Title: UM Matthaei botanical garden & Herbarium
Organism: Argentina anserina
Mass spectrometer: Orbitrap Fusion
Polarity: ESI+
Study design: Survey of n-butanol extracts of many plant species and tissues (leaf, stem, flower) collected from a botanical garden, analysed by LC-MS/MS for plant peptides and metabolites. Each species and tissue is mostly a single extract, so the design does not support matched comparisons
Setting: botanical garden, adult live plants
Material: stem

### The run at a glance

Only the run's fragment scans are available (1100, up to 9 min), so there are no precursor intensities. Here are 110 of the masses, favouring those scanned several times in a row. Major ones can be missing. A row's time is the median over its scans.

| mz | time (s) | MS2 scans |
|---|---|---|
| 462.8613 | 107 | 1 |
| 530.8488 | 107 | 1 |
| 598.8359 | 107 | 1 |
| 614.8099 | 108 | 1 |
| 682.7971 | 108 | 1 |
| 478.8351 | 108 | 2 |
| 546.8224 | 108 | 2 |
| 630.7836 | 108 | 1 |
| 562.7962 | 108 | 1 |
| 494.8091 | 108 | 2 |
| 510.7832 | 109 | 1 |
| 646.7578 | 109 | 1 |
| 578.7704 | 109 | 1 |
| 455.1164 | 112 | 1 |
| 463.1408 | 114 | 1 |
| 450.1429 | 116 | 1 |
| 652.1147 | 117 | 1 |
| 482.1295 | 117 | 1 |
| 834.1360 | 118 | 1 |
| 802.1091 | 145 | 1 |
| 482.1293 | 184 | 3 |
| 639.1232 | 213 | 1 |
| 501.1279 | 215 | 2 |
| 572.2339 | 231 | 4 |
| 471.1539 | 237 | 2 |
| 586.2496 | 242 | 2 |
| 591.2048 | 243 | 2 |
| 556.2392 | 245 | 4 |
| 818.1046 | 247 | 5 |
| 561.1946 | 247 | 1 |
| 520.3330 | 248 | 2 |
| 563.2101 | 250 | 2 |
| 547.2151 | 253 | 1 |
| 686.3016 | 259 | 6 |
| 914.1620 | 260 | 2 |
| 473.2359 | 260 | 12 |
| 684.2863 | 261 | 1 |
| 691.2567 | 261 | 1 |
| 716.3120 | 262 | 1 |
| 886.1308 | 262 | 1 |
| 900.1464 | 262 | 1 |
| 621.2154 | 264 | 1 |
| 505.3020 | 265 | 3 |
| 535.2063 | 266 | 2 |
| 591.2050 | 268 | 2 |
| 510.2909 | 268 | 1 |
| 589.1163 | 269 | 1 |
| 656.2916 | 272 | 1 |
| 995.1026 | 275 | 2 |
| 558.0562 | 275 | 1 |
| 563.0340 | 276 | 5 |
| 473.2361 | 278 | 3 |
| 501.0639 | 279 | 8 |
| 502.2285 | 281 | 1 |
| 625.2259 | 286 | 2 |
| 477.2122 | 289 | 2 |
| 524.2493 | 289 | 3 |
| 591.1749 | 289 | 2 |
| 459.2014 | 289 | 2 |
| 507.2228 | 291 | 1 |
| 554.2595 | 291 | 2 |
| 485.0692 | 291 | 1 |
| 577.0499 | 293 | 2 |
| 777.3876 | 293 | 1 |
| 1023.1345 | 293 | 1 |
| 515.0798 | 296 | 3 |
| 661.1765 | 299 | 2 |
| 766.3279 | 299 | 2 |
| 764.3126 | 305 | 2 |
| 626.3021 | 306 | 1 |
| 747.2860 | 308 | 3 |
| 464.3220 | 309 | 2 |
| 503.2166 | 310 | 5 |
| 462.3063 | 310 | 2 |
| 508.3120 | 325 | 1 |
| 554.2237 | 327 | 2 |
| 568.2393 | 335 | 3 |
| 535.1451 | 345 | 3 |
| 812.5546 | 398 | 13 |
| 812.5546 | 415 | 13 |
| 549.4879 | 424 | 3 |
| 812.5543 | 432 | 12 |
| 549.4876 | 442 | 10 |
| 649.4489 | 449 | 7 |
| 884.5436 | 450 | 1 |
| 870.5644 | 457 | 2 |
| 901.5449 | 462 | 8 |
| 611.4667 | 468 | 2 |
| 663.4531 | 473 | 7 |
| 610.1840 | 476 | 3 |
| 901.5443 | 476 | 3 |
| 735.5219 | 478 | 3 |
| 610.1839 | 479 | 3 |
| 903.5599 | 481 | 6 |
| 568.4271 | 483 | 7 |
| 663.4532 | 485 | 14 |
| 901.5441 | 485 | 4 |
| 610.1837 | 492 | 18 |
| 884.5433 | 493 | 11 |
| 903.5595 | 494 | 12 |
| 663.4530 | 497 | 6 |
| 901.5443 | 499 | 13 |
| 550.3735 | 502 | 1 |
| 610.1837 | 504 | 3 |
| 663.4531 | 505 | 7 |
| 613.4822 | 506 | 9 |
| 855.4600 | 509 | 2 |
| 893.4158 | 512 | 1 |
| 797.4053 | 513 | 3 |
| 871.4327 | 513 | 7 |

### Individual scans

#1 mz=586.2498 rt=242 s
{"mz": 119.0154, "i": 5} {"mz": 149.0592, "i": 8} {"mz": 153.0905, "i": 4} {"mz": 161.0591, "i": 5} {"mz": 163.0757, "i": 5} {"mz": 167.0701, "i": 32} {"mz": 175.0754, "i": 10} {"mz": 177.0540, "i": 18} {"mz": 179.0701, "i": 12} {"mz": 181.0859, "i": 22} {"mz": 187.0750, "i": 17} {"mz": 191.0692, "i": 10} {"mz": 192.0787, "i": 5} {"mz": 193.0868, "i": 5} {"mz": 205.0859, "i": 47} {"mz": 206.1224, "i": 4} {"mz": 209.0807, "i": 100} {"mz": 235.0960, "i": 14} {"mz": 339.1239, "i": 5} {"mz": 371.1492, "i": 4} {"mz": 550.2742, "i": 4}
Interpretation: Peaks explained: 209.0807 C11H13O4+, 205.0859 C12H13O3+, 187.0750 C12H11O2+, 181.0859 C10H13O3+, 177.0540 C10H9O3+, 167.0701 C9H11O3+. [M+NH4]+ of C27H36O13; a weak lead is COc1cc(C=CCO)ccc1OC(CO)C(OC1OC(CO)C(O)C(O)C1O)c1cc(OC)c(O)c(OC)c1 or something close to it.
Structure candidates for C27H36O13 [M+NH4]+, most likely first:
COc1cc(C=CCO)ccc1OC(CO)C(OC1OC(CO)C(O)C(O)C1O)c1cc(OC)c(O)c(OC)c1: 0.15
COc1cc(C=CCO)ccc1OC(CO)C(O)c1cc(OC)c(OC2OC(CO)C(O)C(O)C2O)c(OC)c1: 0.07
Guaiacylglycerol beta-sinapyl ether 7-O-glucoside, COc1cc(C(OC2OC(CO)C(O)C(O)C2O)C(CO)Oc2c(OC)cc(C=CCO)cc2OC)ccc1O: 0.04
Citrusin B, COc1cc(C(O)C(CO)Oc2c(OC)cc(C=CCO)cc2OC)ccc1OC1OC(CO)C(O)C(O)C1O: 0.03
not listed: 0.71

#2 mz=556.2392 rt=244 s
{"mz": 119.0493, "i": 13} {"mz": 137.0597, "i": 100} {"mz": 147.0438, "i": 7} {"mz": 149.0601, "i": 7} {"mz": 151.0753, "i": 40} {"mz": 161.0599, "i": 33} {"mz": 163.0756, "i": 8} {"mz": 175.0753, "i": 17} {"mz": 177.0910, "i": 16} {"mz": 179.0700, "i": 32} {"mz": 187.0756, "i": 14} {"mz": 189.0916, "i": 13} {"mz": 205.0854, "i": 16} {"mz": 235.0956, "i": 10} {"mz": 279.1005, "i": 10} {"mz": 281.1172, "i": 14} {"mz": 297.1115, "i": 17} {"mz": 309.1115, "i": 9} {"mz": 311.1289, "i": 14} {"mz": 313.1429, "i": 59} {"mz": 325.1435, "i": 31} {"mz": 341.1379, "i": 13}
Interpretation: Assigned product ions: 313.1429 C19H21O4+, 151.0753 C9H11O2+, 137.0597 C8H9O2+. C26H38NO12+; most likely C26H34O12 as [M+NH4]+. No structure assigned.
Structure candidates for C26H34O12 [M+NH4]+, most likely first:
COc1ccc(C(OC2OC(CO)C(O)C(O)C2O)C(CO)Oc2ccc(C=CCO)cc2OC)cc1O: 0.15
COc1cc(C(OC2OC(CO)C(O)C(O)C2O)C(CO)Oc2ccc(C=CCO)cc2OC)ccc1O: 0.07
COc1cc(C(O)C(COC2OC(CO)C(O)C(O)C2O)Oc2ccc(C=CCO)cc2OC)ccc1O: 0.03
not listed: 0.75

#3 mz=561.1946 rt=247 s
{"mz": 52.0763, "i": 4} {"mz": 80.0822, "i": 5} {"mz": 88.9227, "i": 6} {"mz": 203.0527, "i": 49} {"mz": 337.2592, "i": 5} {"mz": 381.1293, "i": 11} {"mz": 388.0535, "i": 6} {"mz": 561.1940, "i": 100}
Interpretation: Elutes with scan 2, and the two masses fit one molecule, C26H34O12, as [M+NH4]+ there and [M+Na]+ here. Fragment formulas: 381.1293 C20H22NaO6+, 203.0527 C6H12NaO6+. [M+Na]+ of C26H34O12; a weak lead is Tanegoside (Not validated), COc1cc(C2OCC(C(OC3OC(CO)C(O)C(O)C3O)c3ccc(O)c(OC)c3)C2CO)ccc1O or something close to it.

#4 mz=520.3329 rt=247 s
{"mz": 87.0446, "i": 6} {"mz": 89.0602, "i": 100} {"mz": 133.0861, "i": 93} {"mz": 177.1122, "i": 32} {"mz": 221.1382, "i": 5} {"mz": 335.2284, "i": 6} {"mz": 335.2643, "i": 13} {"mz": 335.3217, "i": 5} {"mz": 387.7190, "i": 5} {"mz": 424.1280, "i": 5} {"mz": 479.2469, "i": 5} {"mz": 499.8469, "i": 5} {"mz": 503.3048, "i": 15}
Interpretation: Assigned ions: 177.1122 C8H17O4+, 133.0861 C6H13O3+, 89.0602 C4H9O2+. Level 3: C22H46O12 | [M+NH4]+ | undecaethylene glycol or isomer | OCCOCCOCCOCCOCCOCCOCCOCCOCCOCCOCCO. Class: Organic oxygen compounds > Organooxygen compounds.

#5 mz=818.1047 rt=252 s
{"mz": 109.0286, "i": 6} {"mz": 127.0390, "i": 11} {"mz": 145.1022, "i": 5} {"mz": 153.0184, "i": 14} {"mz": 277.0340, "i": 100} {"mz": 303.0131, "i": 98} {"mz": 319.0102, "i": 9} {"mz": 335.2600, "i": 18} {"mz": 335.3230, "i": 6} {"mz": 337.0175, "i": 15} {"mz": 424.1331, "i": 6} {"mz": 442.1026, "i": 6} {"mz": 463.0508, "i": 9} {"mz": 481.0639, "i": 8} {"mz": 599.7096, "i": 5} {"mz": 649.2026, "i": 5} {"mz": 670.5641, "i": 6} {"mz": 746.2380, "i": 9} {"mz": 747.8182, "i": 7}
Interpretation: Assigned ions: 277.0340 C13H9O7+, 153.0184 C7H5O4+, 127.0390 C6H7O3+. C34H28NO23+; most likely C34H24O23 as [M+NH4]+. No structure assigned. Likely class: Tannins.

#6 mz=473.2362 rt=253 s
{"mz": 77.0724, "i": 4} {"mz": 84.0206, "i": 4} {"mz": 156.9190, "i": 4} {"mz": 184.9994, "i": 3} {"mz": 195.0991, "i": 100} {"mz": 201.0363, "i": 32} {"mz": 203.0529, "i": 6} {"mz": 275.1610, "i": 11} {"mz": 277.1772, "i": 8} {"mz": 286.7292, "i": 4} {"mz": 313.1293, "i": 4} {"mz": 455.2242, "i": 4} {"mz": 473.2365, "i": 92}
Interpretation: Fragments: 455.2242 C21H36NaO9+, 277.1772 C15H26NaO3+, 275.1610 C15H24NaO3+, 203.0529 C6H12NaO6+, 201.0363 C6H10NaO6+, 195.0991 C9H16NaO3+. C21H38NaO10+; most likely C21H38O10 as [M+Na]+. No structure assigned.

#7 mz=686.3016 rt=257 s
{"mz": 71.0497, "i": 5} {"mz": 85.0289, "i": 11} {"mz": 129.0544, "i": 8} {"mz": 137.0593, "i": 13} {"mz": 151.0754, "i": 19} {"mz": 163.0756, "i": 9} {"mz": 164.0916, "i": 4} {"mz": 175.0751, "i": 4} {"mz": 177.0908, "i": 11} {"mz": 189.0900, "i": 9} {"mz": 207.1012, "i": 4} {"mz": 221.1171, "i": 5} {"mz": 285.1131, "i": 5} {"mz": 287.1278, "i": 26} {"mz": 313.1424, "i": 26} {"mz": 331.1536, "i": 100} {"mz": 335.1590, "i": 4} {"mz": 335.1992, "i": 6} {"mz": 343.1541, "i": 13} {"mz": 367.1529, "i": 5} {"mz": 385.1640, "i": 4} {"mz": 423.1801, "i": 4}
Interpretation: Fragments: 331.1536 C19H23O5+, 313.1424 C19H21O4+, 287.1278 C17H19O4+, 151.0754 C9H11O2+. C32H48NO15+; most likely C32H44O15 as [M+NH4]+. No structure assigned. Likely class: 2-arylbenzofuran flavonoids.
Structure candidates for C32H44O15 [M+NH4]+, most likely first:
COc1cc(C2Oc3c(OC)cc(CCCO)cc3C2COC2OC(COC3OC(C)C(O)C(O)C3O)C(O)C(O)C2O)ccc1O: 0.11
COc1cc(C2Oc3c(OC)cc(CCCOC4OC(CO)C(O)C(O)C4O)cc3C2COC2OC(C)C(O)C(O)C2O)ccc1O: 0.05
COc1cc(C2Oc3c(OC)cc(CCCO)cc3C2COC2OC(CO)C(O)C(O)C2O)ccc1OC1OC(C)C(O)C(O)C1O (in silico): 0.05
not listed: 0.79

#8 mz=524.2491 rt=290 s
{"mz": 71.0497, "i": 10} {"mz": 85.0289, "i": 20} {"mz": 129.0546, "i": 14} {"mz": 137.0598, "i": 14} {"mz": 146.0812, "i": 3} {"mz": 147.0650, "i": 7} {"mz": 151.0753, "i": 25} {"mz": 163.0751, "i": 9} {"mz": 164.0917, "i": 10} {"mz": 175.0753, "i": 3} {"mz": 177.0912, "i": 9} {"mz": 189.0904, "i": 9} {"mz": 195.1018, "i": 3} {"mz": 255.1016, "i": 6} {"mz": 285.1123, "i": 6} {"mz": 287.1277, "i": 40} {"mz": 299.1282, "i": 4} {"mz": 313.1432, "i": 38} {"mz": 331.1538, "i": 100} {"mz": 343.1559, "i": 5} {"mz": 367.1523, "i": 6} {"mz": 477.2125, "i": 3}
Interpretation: Fragments: 331.1538 C19H23O5+, 313.1432 C19H21O4+, 287.1277 C17H19O4+, 151.0753 C9H11O2+. [M+NH4]+ of C26H34O10. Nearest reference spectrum Icariside E4, COc1cc(C2Oc3c(OC)cc(CCCO)cc3C2CO)ccc1OC1OC(C)C(O)C(O)C1O; the fit is partial, so an isomer is as likely.

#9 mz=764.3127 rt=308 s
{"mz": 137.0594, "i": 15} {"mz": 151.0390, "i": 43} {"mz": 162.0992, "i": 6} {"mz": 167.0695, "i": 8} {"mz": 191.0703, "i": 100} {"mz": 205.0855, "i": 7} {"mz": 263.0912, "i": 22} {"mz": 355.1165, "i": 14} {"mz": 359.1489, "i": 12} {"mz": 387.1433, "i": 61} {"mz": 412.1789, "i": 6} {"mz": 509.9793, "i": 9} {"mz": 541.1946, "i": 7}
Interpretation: Fragments: 387.1433 C21H23O7+, 191.0703 C11H11O3+, 151.0390 C8H7O3+. [M+NH4]+ of C37H46O16; a weak lead is COc1cc(C2OC(c3cc(OC)c(OC(CO)C(O)c4ccc(OC5OC(CO)C(O)C(O)C5O)c(OC)c4)c(OC)c3)C3COCC23)ccc1O or something close to it. Likely class: Lignan glycosides.

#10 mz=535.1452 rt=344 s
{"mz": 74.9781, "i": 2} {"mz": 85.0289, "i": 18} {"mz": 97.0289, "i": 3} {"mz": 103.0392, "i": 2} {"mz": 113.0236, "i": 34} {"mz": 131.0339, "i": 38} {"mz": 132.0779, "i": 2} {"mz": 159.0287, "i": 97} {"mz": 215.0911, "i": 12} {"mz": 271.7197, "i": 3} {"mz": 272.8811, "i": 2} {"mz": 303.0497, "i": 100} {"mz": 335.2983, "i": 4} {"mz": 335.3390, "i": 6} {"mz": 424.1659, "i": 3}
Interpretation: Fragments: 303.0497 C15H11O7+, 159.0287 C6H7O5+, 131.0339 C5H7O4+. [M+H]+ of C25H26O13; a weak lead is Parthenosin, CCCCOC(=O)C1OC(Oc2c(-c3ccc(O)c(O)c3)oc3cc(O)cc(O)c3c2=O)C(O)C(O)C1O or something close to it.

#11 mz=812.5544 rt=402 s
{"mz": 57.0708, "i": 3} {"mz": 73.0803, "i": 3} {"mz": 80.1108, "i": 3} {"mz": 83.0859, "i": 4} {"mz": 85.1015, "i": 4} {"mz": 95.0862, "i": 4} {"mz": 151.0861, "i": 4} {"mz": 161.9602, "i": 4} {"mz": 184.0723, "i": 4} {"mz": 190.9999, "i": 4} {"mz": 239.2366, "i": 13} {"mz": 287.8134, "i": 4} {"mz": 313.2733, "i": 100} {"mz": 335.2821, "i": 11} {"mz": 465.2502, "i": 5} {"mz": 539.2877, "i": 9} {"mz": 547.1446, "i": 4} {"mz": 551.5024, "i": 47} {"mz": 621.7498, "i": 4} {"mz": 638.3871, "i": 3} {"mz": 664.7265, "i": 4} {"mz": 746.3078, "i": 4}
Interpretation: Assigned product ions: 551.5024 C35H67O4+, 539.2877 C25H47O10S+, 313.2733 C19H37O3+, 239.2366 C16H31O+. Level 3: SQDG 16:0_16:0 | C41H78O12S | [M+NH4]+.

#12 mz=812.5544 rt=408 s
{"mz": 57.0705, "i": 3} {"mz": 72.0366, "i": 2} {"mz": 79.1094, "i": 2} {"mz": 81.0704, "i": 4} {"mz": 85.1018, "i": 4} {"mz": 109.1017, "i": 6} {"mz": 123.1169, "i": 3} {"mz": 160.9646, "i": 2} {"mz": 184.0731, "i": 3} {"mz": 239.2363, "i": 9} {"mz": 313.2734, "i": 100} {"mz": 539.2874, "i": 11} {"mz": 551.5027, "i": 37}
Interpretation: Assigned product ions: 551.5027 C35H67O4+, 539.2874 C25H47O10S+, 313.2734 C19H37O3+, 239.2363 C16H31O+, 109.1017 C8H13+, 81.0704 C6H9+. Fragments are those of a sulfoquinovosyldiacylglycerol. Mass fits SQDG 16:0_16:0, C41H78O12S, as [M+NH4]+. Branching and the place of the chain on the backbone are not determined.

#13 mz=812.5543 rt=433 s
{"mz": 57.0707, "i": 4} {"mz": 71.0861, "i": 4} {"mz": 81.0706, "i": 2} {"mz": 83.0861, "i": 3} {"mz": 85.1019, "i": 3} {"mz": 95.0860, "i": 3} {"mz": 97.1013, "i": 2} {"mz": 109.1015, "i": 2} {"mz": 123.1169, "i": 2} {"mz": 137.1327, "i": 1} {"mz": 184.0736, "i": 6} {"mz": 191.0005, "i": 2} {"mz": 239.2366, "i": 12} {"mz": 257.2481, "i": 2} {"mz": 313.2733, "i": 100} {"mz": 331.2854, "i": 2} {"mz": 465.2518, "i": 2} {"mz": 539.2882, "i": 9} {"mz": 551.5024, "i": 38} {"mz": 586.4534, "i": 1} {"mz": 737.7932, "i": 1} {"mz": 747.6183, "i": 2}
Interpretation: Level 3: SQDG 16:0_16:0 | C41H78O12S | [M+NH4]+. Branching and the place of the chain on the backbone are not determined.

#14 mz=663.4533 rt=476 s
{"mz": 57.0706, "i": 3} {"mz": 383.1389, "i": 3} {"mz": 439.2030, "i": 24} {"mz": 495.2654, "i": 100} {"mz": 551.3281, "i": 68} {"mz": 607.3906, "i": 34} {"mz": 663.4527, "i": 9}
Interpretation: Fragment formulas: 551.3281 C34H48O4P+, 495.2654 C30H40O4P+. Putatively Tris(2,4-di-tert-butylphenyl)phosphate (C42H63O4P, [M+H]+): CC(C)(C)c1ccc(OP(=O)(Oc2ccc(C(C)(C)C)cc2C(C)(C)C)Oc2ccc(C(C)(C)C)cc2C(C)(C)C)c(C(C)(C)C)c1

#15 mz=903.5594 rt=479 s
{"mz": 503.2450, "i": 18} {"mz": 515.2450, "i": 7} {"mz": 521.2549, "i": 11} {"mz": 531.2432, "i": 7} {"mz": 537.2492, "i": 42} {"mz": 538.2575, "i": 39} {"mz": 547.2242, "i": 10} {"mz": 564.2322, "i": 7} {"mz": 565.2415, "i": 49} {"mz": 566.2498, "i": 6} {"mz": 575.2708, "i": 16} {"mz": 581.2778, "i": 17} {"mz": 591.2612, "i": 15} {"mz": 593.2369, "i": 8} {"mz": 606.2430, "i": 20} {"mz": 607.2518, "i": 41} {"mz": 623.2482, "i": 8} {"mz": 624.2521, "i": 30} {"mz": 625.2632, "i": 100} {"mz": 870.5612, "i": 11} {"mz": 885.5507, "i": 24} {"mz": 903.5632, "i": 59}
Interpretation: Neutral losses: H2O to 885.5507. Peaks explained: 885.5507 C55H73N4O6+, 625.2632 C35H37N4O7+, 537.2492 C32H33N4O4+. [M+H]+ of C55H74N4O7; a weak lead is C=Cc1c(C)c2cc3nc(c4c5nc(cc6[nH]c(cc1[nH]2)c(C)c6CC)C(C)=C5C(=O)OC4(O)C(=O)OC)C(CCC(=O)OCC=C(C)CCCC(C)CCCC(C)CCCC(C)C)C3C or something close to it. Likely class: Tetrapyrroles and derivatives.

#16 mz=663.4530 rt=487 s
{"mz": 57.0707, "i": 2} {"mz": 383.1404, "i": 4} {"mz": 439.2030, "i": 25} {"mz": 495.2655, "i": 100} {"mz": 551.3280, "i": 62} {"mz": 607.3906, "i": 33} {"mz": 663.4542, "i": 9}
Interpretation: Tris(2,4-di-tert-butylphenyl)phosphate, C42H63O4P, [M+H]+, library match (level 2). SMILES CC(C)(C)c1ccc(OP(=O)(Oc2ccc(C(C)(C)C)cc2C(C)(C)C)Oc2ccc(C(C)(C)C)cc2C(C)(C)C)c(C(C)(C)C)c1. Belongs to Organic acids and derivatives / Organic phosphoric acids and derivatives.

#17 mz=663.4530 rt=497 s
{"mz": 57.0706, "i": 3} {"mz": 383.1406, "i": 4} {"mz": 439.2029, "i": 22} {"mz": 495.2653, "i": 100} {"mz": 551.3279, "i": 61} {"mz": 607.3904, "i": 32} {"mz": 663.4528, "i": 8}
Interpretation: Neutral losses: C4H8 (butene) to 607.3904. [M+H]+ of Tris(2,4-di-tert-butylphenyl)phosphate (C42H63O4P); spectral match. CC(C)(C)c1ccc(OP(=O)(Oc2ccc(C(C)(C)C)cc2C(C)(C)C)Oc2ccc(C(C)(C)C)cc2C(C)(C)C)c(C(C)(C)C)c1

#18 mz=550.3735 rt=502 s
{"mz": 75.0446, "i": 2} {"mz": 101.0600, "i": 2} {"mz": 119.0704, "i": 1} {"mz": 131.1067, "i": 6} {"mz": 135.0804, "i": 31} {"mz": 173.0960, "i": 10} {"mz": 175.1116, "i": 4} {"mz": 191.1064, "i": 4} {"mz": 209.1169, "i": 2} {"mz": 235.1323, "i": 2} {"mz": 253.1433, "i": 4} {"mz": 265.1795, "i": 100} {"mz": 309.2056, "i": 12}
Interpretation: Assigned product ions: 309.2056 C18H29O4+, 265.1795 C16H25O3+, 173.0960 C12H13O+, 135.0804 C9H11O+. [M+NH4]+ of C31H48O7; best candidate, uncertain: CCCCOCCOCC(O)COc1ccc(C(C)(C)c2ccc(OCC(O)COCCCC)cc2)cc1. Likely class: Benzene and substituted derivatives.
Structure candidates for C31H48O7 [M+NH4]+, most likely first:
CCCCOCCOCC(O)COc1ccc(C(C)(C)c2ccc(OCC(O)COCCCC)cc2)cc1: 0.65
CC(C)COCCOCC(O)COc1ccc(C(C)(C)c2ccc(OCC(O)COCC(C)C)cc2)cc1 (in silico): 0.03
not listed: 0.32

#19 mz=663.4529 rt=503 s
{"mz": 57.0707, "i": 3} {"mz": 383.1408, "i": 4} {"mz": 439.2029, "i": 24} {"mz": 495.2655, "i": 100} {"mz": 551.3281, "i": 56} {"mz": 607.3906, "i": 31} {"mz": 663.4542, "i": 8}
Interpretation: Assigned ions: 607.3906 C38H56O4P+, 551.3281 C34H48O4P+, 495.2655 C30H40O4P+, 439.2029 C26H32O4P+, 383.1408 C22H24O4P+. C42H63O4P, seen as [M+H]+. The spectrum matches Tris(2,4-di-tert-butylphenyl)phosphate, CC(C)(C)c1ccc(OP(=O)(Oc2ccc(C(C)(C)C)cc2C(C)(C)C)Oc2ccc(C(C)(C)C)cc2C(C)(C)C)c(C(C)(C)C)c1 (MSI level 2).

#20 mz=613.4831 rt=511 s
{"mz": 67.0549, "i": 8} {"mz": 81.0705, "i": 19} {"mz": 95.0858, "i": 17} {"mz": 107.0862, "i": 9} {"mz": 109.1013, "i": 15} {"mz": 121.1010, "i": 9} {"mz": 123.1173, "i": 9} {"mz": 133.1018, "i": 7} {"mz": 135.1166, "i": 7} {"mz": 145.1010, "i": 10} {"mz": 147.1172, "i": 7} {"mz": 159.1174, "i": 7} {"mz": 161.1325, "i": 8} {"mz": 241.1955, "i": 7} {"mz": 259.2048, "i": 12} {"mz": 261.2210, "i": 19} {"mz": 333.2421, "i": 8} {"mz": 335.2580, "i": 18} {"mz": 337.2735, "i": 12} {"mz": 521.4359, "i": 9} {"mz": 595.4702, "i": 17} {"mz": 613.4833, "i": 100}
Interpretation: Fragments: 261.2210 C18H29O+, 81.0705 C6H9+. C39H65O5+; most likely C39H64O5 as [M+H]+. No structure assigned. Likely class: Glycerolipids.

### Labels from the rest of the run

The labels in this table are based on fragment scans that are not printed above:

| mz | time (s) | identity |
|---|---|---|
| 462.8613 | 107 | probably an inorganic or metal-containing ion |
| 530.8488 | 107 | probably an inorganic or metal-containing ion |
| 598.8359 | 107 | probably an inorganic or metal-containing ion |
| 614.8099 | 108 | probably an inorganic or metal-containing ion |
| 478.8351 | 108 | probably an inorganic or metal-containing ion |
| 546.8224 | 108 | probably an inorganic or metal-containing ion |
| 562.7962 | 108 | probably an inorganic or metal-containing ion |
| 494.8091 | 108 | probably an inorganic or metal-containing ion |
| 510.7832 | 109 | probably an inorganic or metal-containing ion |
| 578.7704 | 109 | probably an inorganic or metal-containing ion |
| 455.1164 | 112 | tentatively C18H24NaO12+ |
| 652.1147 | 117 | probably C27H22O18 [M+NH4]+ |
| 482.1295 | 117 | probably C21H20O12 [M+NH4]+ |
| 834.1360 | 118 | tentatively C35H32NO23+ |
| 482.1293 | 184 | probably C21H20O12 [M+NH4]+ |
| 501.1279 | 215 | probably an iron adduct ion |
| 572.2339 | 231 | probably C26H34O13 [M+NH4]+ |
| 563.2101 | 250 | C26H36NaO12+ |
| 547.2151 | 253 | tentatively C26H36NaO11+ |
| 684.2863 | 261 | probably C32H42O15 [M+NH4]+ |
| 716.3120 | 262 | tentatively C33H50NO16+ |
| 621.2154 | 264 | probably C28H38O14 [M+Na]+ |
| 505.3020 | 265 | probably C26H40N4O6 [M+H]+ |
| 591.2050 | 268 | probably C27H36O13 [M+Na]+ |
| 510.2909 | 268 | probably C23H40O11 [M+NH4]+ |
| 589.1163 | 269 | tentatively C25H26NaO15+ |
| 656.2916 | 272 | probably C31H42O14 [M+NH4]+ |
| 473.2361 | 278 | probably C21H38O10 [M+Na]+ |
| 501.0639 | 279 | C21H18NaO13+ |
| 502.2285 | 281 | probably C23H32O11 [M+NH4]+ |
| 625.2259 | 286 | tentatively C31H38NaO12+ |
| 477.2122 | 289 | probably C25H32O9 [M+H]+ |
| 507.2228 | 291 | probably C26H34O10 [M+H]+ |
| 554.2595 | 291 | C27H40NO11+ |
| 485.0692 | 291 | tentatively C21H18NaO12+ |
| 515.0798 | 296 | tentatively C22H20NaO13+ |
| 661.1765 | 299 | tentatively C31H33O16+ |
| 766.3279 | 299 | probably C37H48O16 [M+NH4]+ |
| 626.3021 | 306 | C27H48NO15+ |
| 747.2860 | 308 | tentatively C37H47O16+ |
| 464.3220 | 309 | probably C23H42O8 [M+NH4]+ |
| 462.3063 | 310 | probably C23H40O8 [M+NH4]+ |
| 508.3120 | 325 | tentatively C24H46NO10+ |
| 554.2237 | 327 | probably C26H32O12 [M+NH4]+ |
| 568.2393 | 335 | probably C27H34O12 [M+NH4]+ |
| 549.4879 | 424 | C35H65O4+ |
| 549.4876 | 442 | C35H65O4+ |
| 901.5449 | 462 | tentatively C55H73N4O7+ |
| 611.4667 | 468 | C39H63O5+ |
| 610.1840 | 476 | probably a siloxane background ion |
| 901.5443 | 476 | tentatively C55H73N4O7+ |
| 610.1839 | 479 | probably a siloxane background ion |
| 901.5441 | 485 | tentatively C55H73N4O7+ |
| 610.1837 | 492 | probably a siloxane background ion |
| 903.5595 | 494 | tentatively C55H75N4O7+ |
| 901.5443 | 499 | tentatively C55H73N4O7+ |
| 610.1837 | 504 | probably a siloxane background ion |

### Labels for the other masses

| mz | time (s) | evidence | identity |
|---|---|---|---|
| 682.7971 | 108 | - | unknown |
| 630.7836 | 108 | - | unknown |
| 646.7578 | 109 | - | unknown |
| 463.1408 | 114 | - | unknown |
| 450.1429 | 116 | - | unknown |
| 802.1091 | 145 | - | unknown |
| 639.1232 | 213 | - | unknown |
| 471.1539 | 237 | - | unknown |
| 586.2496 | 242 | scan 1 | tentatively COc1cc(C=CCO)ccc1OC(CO)C(OC1OC(CO)C(O)C(O)C1O)c1cc(OC)c(O)c(OC)c1 or an isomer, C27H36O13 [M+NH4]+ |
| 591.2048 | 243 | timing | probably [M+Na]+ of the molecule that gives 586.2496 (C27H36O13) |
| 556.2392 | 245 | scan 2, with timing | probably [M+NH4]+ of the molecule that gives 561.1946 (tentatively Tanegoside (Not validated) or an isomer) |
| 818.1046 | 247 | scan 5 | probably C34H24O23 [M+NH4]+ |
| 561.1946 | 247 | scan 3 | tentatively Tanegoside (Not validated) or an isomer, C26H34O12 [M+Na]+ |
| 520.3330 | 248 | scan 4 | tentatively undecaethylene glycol or an isomer, C22H46O12 [M+NH4]+, usually a lab contaminant |
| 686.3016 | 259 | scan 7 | probably C32H44O15 [M+NH4]+ |
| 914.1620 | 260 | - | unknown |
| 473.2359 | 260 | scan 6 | probably C21H38O10 [M+Na]+ |
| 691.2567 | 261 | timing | probably [M+Na]+ of the molecule that gives 686.3016 (C32H44O15) |
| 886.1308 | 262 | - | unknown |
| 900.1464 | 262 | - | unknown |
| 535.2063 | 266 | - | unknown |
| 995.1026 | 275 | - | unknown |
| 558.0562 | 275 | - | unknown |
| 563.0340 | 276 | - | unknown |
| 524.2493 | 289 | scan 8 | tentatively Icariside E4 or an isomer, C26H34O10 [M+NH4]+ |
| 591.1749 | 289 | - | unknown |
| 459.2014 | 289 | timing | probably [M+H-H2O]+ of the molecule that gives 477.2122 (C25H32O9) |
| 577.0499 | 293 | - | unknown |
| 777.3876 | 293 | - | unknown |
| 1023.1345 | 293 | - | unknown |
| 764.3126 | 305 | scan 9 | tentatively COc1cc(C2OC(c3cc(OC)c(OC(CO)C(O)c4ccc(OC5OC(CO)C(O)C(O)C5O)c(OC)c4)c(OC)c3)C3COCC23)ccc1O or an isomer, C37H46O16 [M+NH4]+ |
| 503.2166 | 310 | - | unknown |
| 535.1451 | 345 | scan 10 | tentatively Parthenosin or an isomer, C25H26O13 [M+H]+ |
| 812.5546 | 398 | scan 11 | SQDG 16:0_16:0, C41H78O12S [M+NH4]+ |
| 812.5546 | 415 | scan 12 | SQDG 16:0_16:0, C41H78O12S [M+NH4]+ |
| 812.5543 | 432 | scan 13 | SQDG 16:0_16:0, C41H78O12S [M+NH4]+ |
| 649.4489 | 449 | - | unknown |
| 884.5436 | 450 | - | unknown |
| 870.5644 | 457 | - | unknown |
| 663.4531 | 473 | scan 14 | putatively Tris(2,4-di-tert-butylphenyl)phosphate, C42H63O4P [M+H]+, usually a lab contaminant |
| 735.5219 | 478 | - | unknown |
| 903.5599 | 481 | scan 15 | tentatively C=Cc1c(C)c2cc3nc(c4c5nc(cc6[nH]c(cc1[nH]2)c(C)c6CC)C(C)=C5C(=O)OC4(O)C(=O)OC)C(CCC(=O)OCC=C(C)CCCC(C)CCCC(C)CCCC(C)C)C3C or an isomer, C55H74N4O7 [M+H]+ |
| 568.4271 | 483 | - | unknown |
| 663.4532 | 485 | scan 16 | putatively Tris(2,4-di-tert-butylphenyl)phosphate, C42H63O4P [M+H]+, usually a lab contaminant |
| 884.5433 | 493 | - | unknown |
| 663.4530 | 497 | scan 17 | putatively Tris(2,4-di-tert-butylphenyl)phosphate, C42H63O4P [M+H]+, usually a lab contaminant |
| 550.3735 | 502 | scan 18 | tentatively CCCCOCCOCC(O)COc1ccc(C(C)(C)c2ccc(OCC(O)COCCCC)cc2)cc1, C31H48O7 [M+NH4]+, usually a lab contaminant |
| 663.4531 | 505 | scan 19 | putatively Tris(2,4-di-tert-butylphenyl)phosphate, C42H63O4P [M+H]+, usually a lab contaminant |
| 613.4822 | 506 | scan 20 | probably C39H64O5 [M+H]+ |
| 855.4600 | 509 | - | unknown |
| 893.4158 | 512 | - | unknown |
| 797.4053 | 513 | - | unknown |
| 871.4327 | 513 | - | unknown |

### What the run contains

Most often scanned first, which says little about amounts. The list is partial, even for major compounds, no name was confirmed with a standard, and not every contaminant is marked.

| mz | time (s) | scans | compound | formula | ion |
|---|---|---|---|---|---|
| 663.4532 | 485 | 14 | putatively Tris(2,4-di-tert-butylphenyl)phosphate, usually a lab contaminant | C42H63O4P | [M+H]+ |
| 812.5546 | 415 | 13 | SQDG 16:0_16:0 | C41H78O12S | [M+NH4]+ |
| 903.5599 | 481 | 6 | tentatively C=Cc1c(C)c2cc3nc(c4c5nc(cc6[nH]c(cc1[nH]2)c(C)c6CC)C(C)=C5C(=O)OC4(O)C(=O)OC)C(CCC(=O)OCC=C(C)CCCC(C)CCCC(C)CCCC(C)C)C3C or an isomer | C55H74N4O7 | [M+H]+ |
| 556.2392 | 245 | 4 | tentatively Tanegoside (Not validated) or an isomer | C26H34O12 | probably [M+NH4]+ |
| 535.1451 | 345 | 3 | tentatively Parthenosin or an isomer | C25H26O13 | [M+H]+ |
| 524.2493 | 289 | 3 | tentatively Icariside E4 or an isomer | C26H34O10 | [M+NH4]+ |
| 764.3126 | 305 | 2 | tentatively COc1cc(C2OC(c3cc(OC)c(OC(CO)C(O)c4ccc(OC5OC(CO)C(O)C(O)C5O)c(OC)c4)c(OC)c3)C3COCC23)ccc1O or an isomer | C37H46O16 | [M+NH4]+ |
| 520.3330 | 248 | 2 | tentatively undecaethylene glycol or an isomer, usually a lab contaminant | C22H46O12 | [M+NH4]+ |
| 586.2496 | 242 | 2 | tentatively COc1cc(C=CCO)ccc1OC(CO)C(OC1OC(CO)C(O)C(O)C1O)c1cc(OC)c(O)c(OC)c1 or an isomer | C27H36O13 | [M+NH4]+ |
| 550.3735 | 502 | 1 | tentatively CCCCOCCOCC(O)COc1ccc(C(C)(C)c2ccc(OCC(O)COCCCC)cc2)cc1, usually a lab contaminant | C31H48O7 | [M+NH4]+ |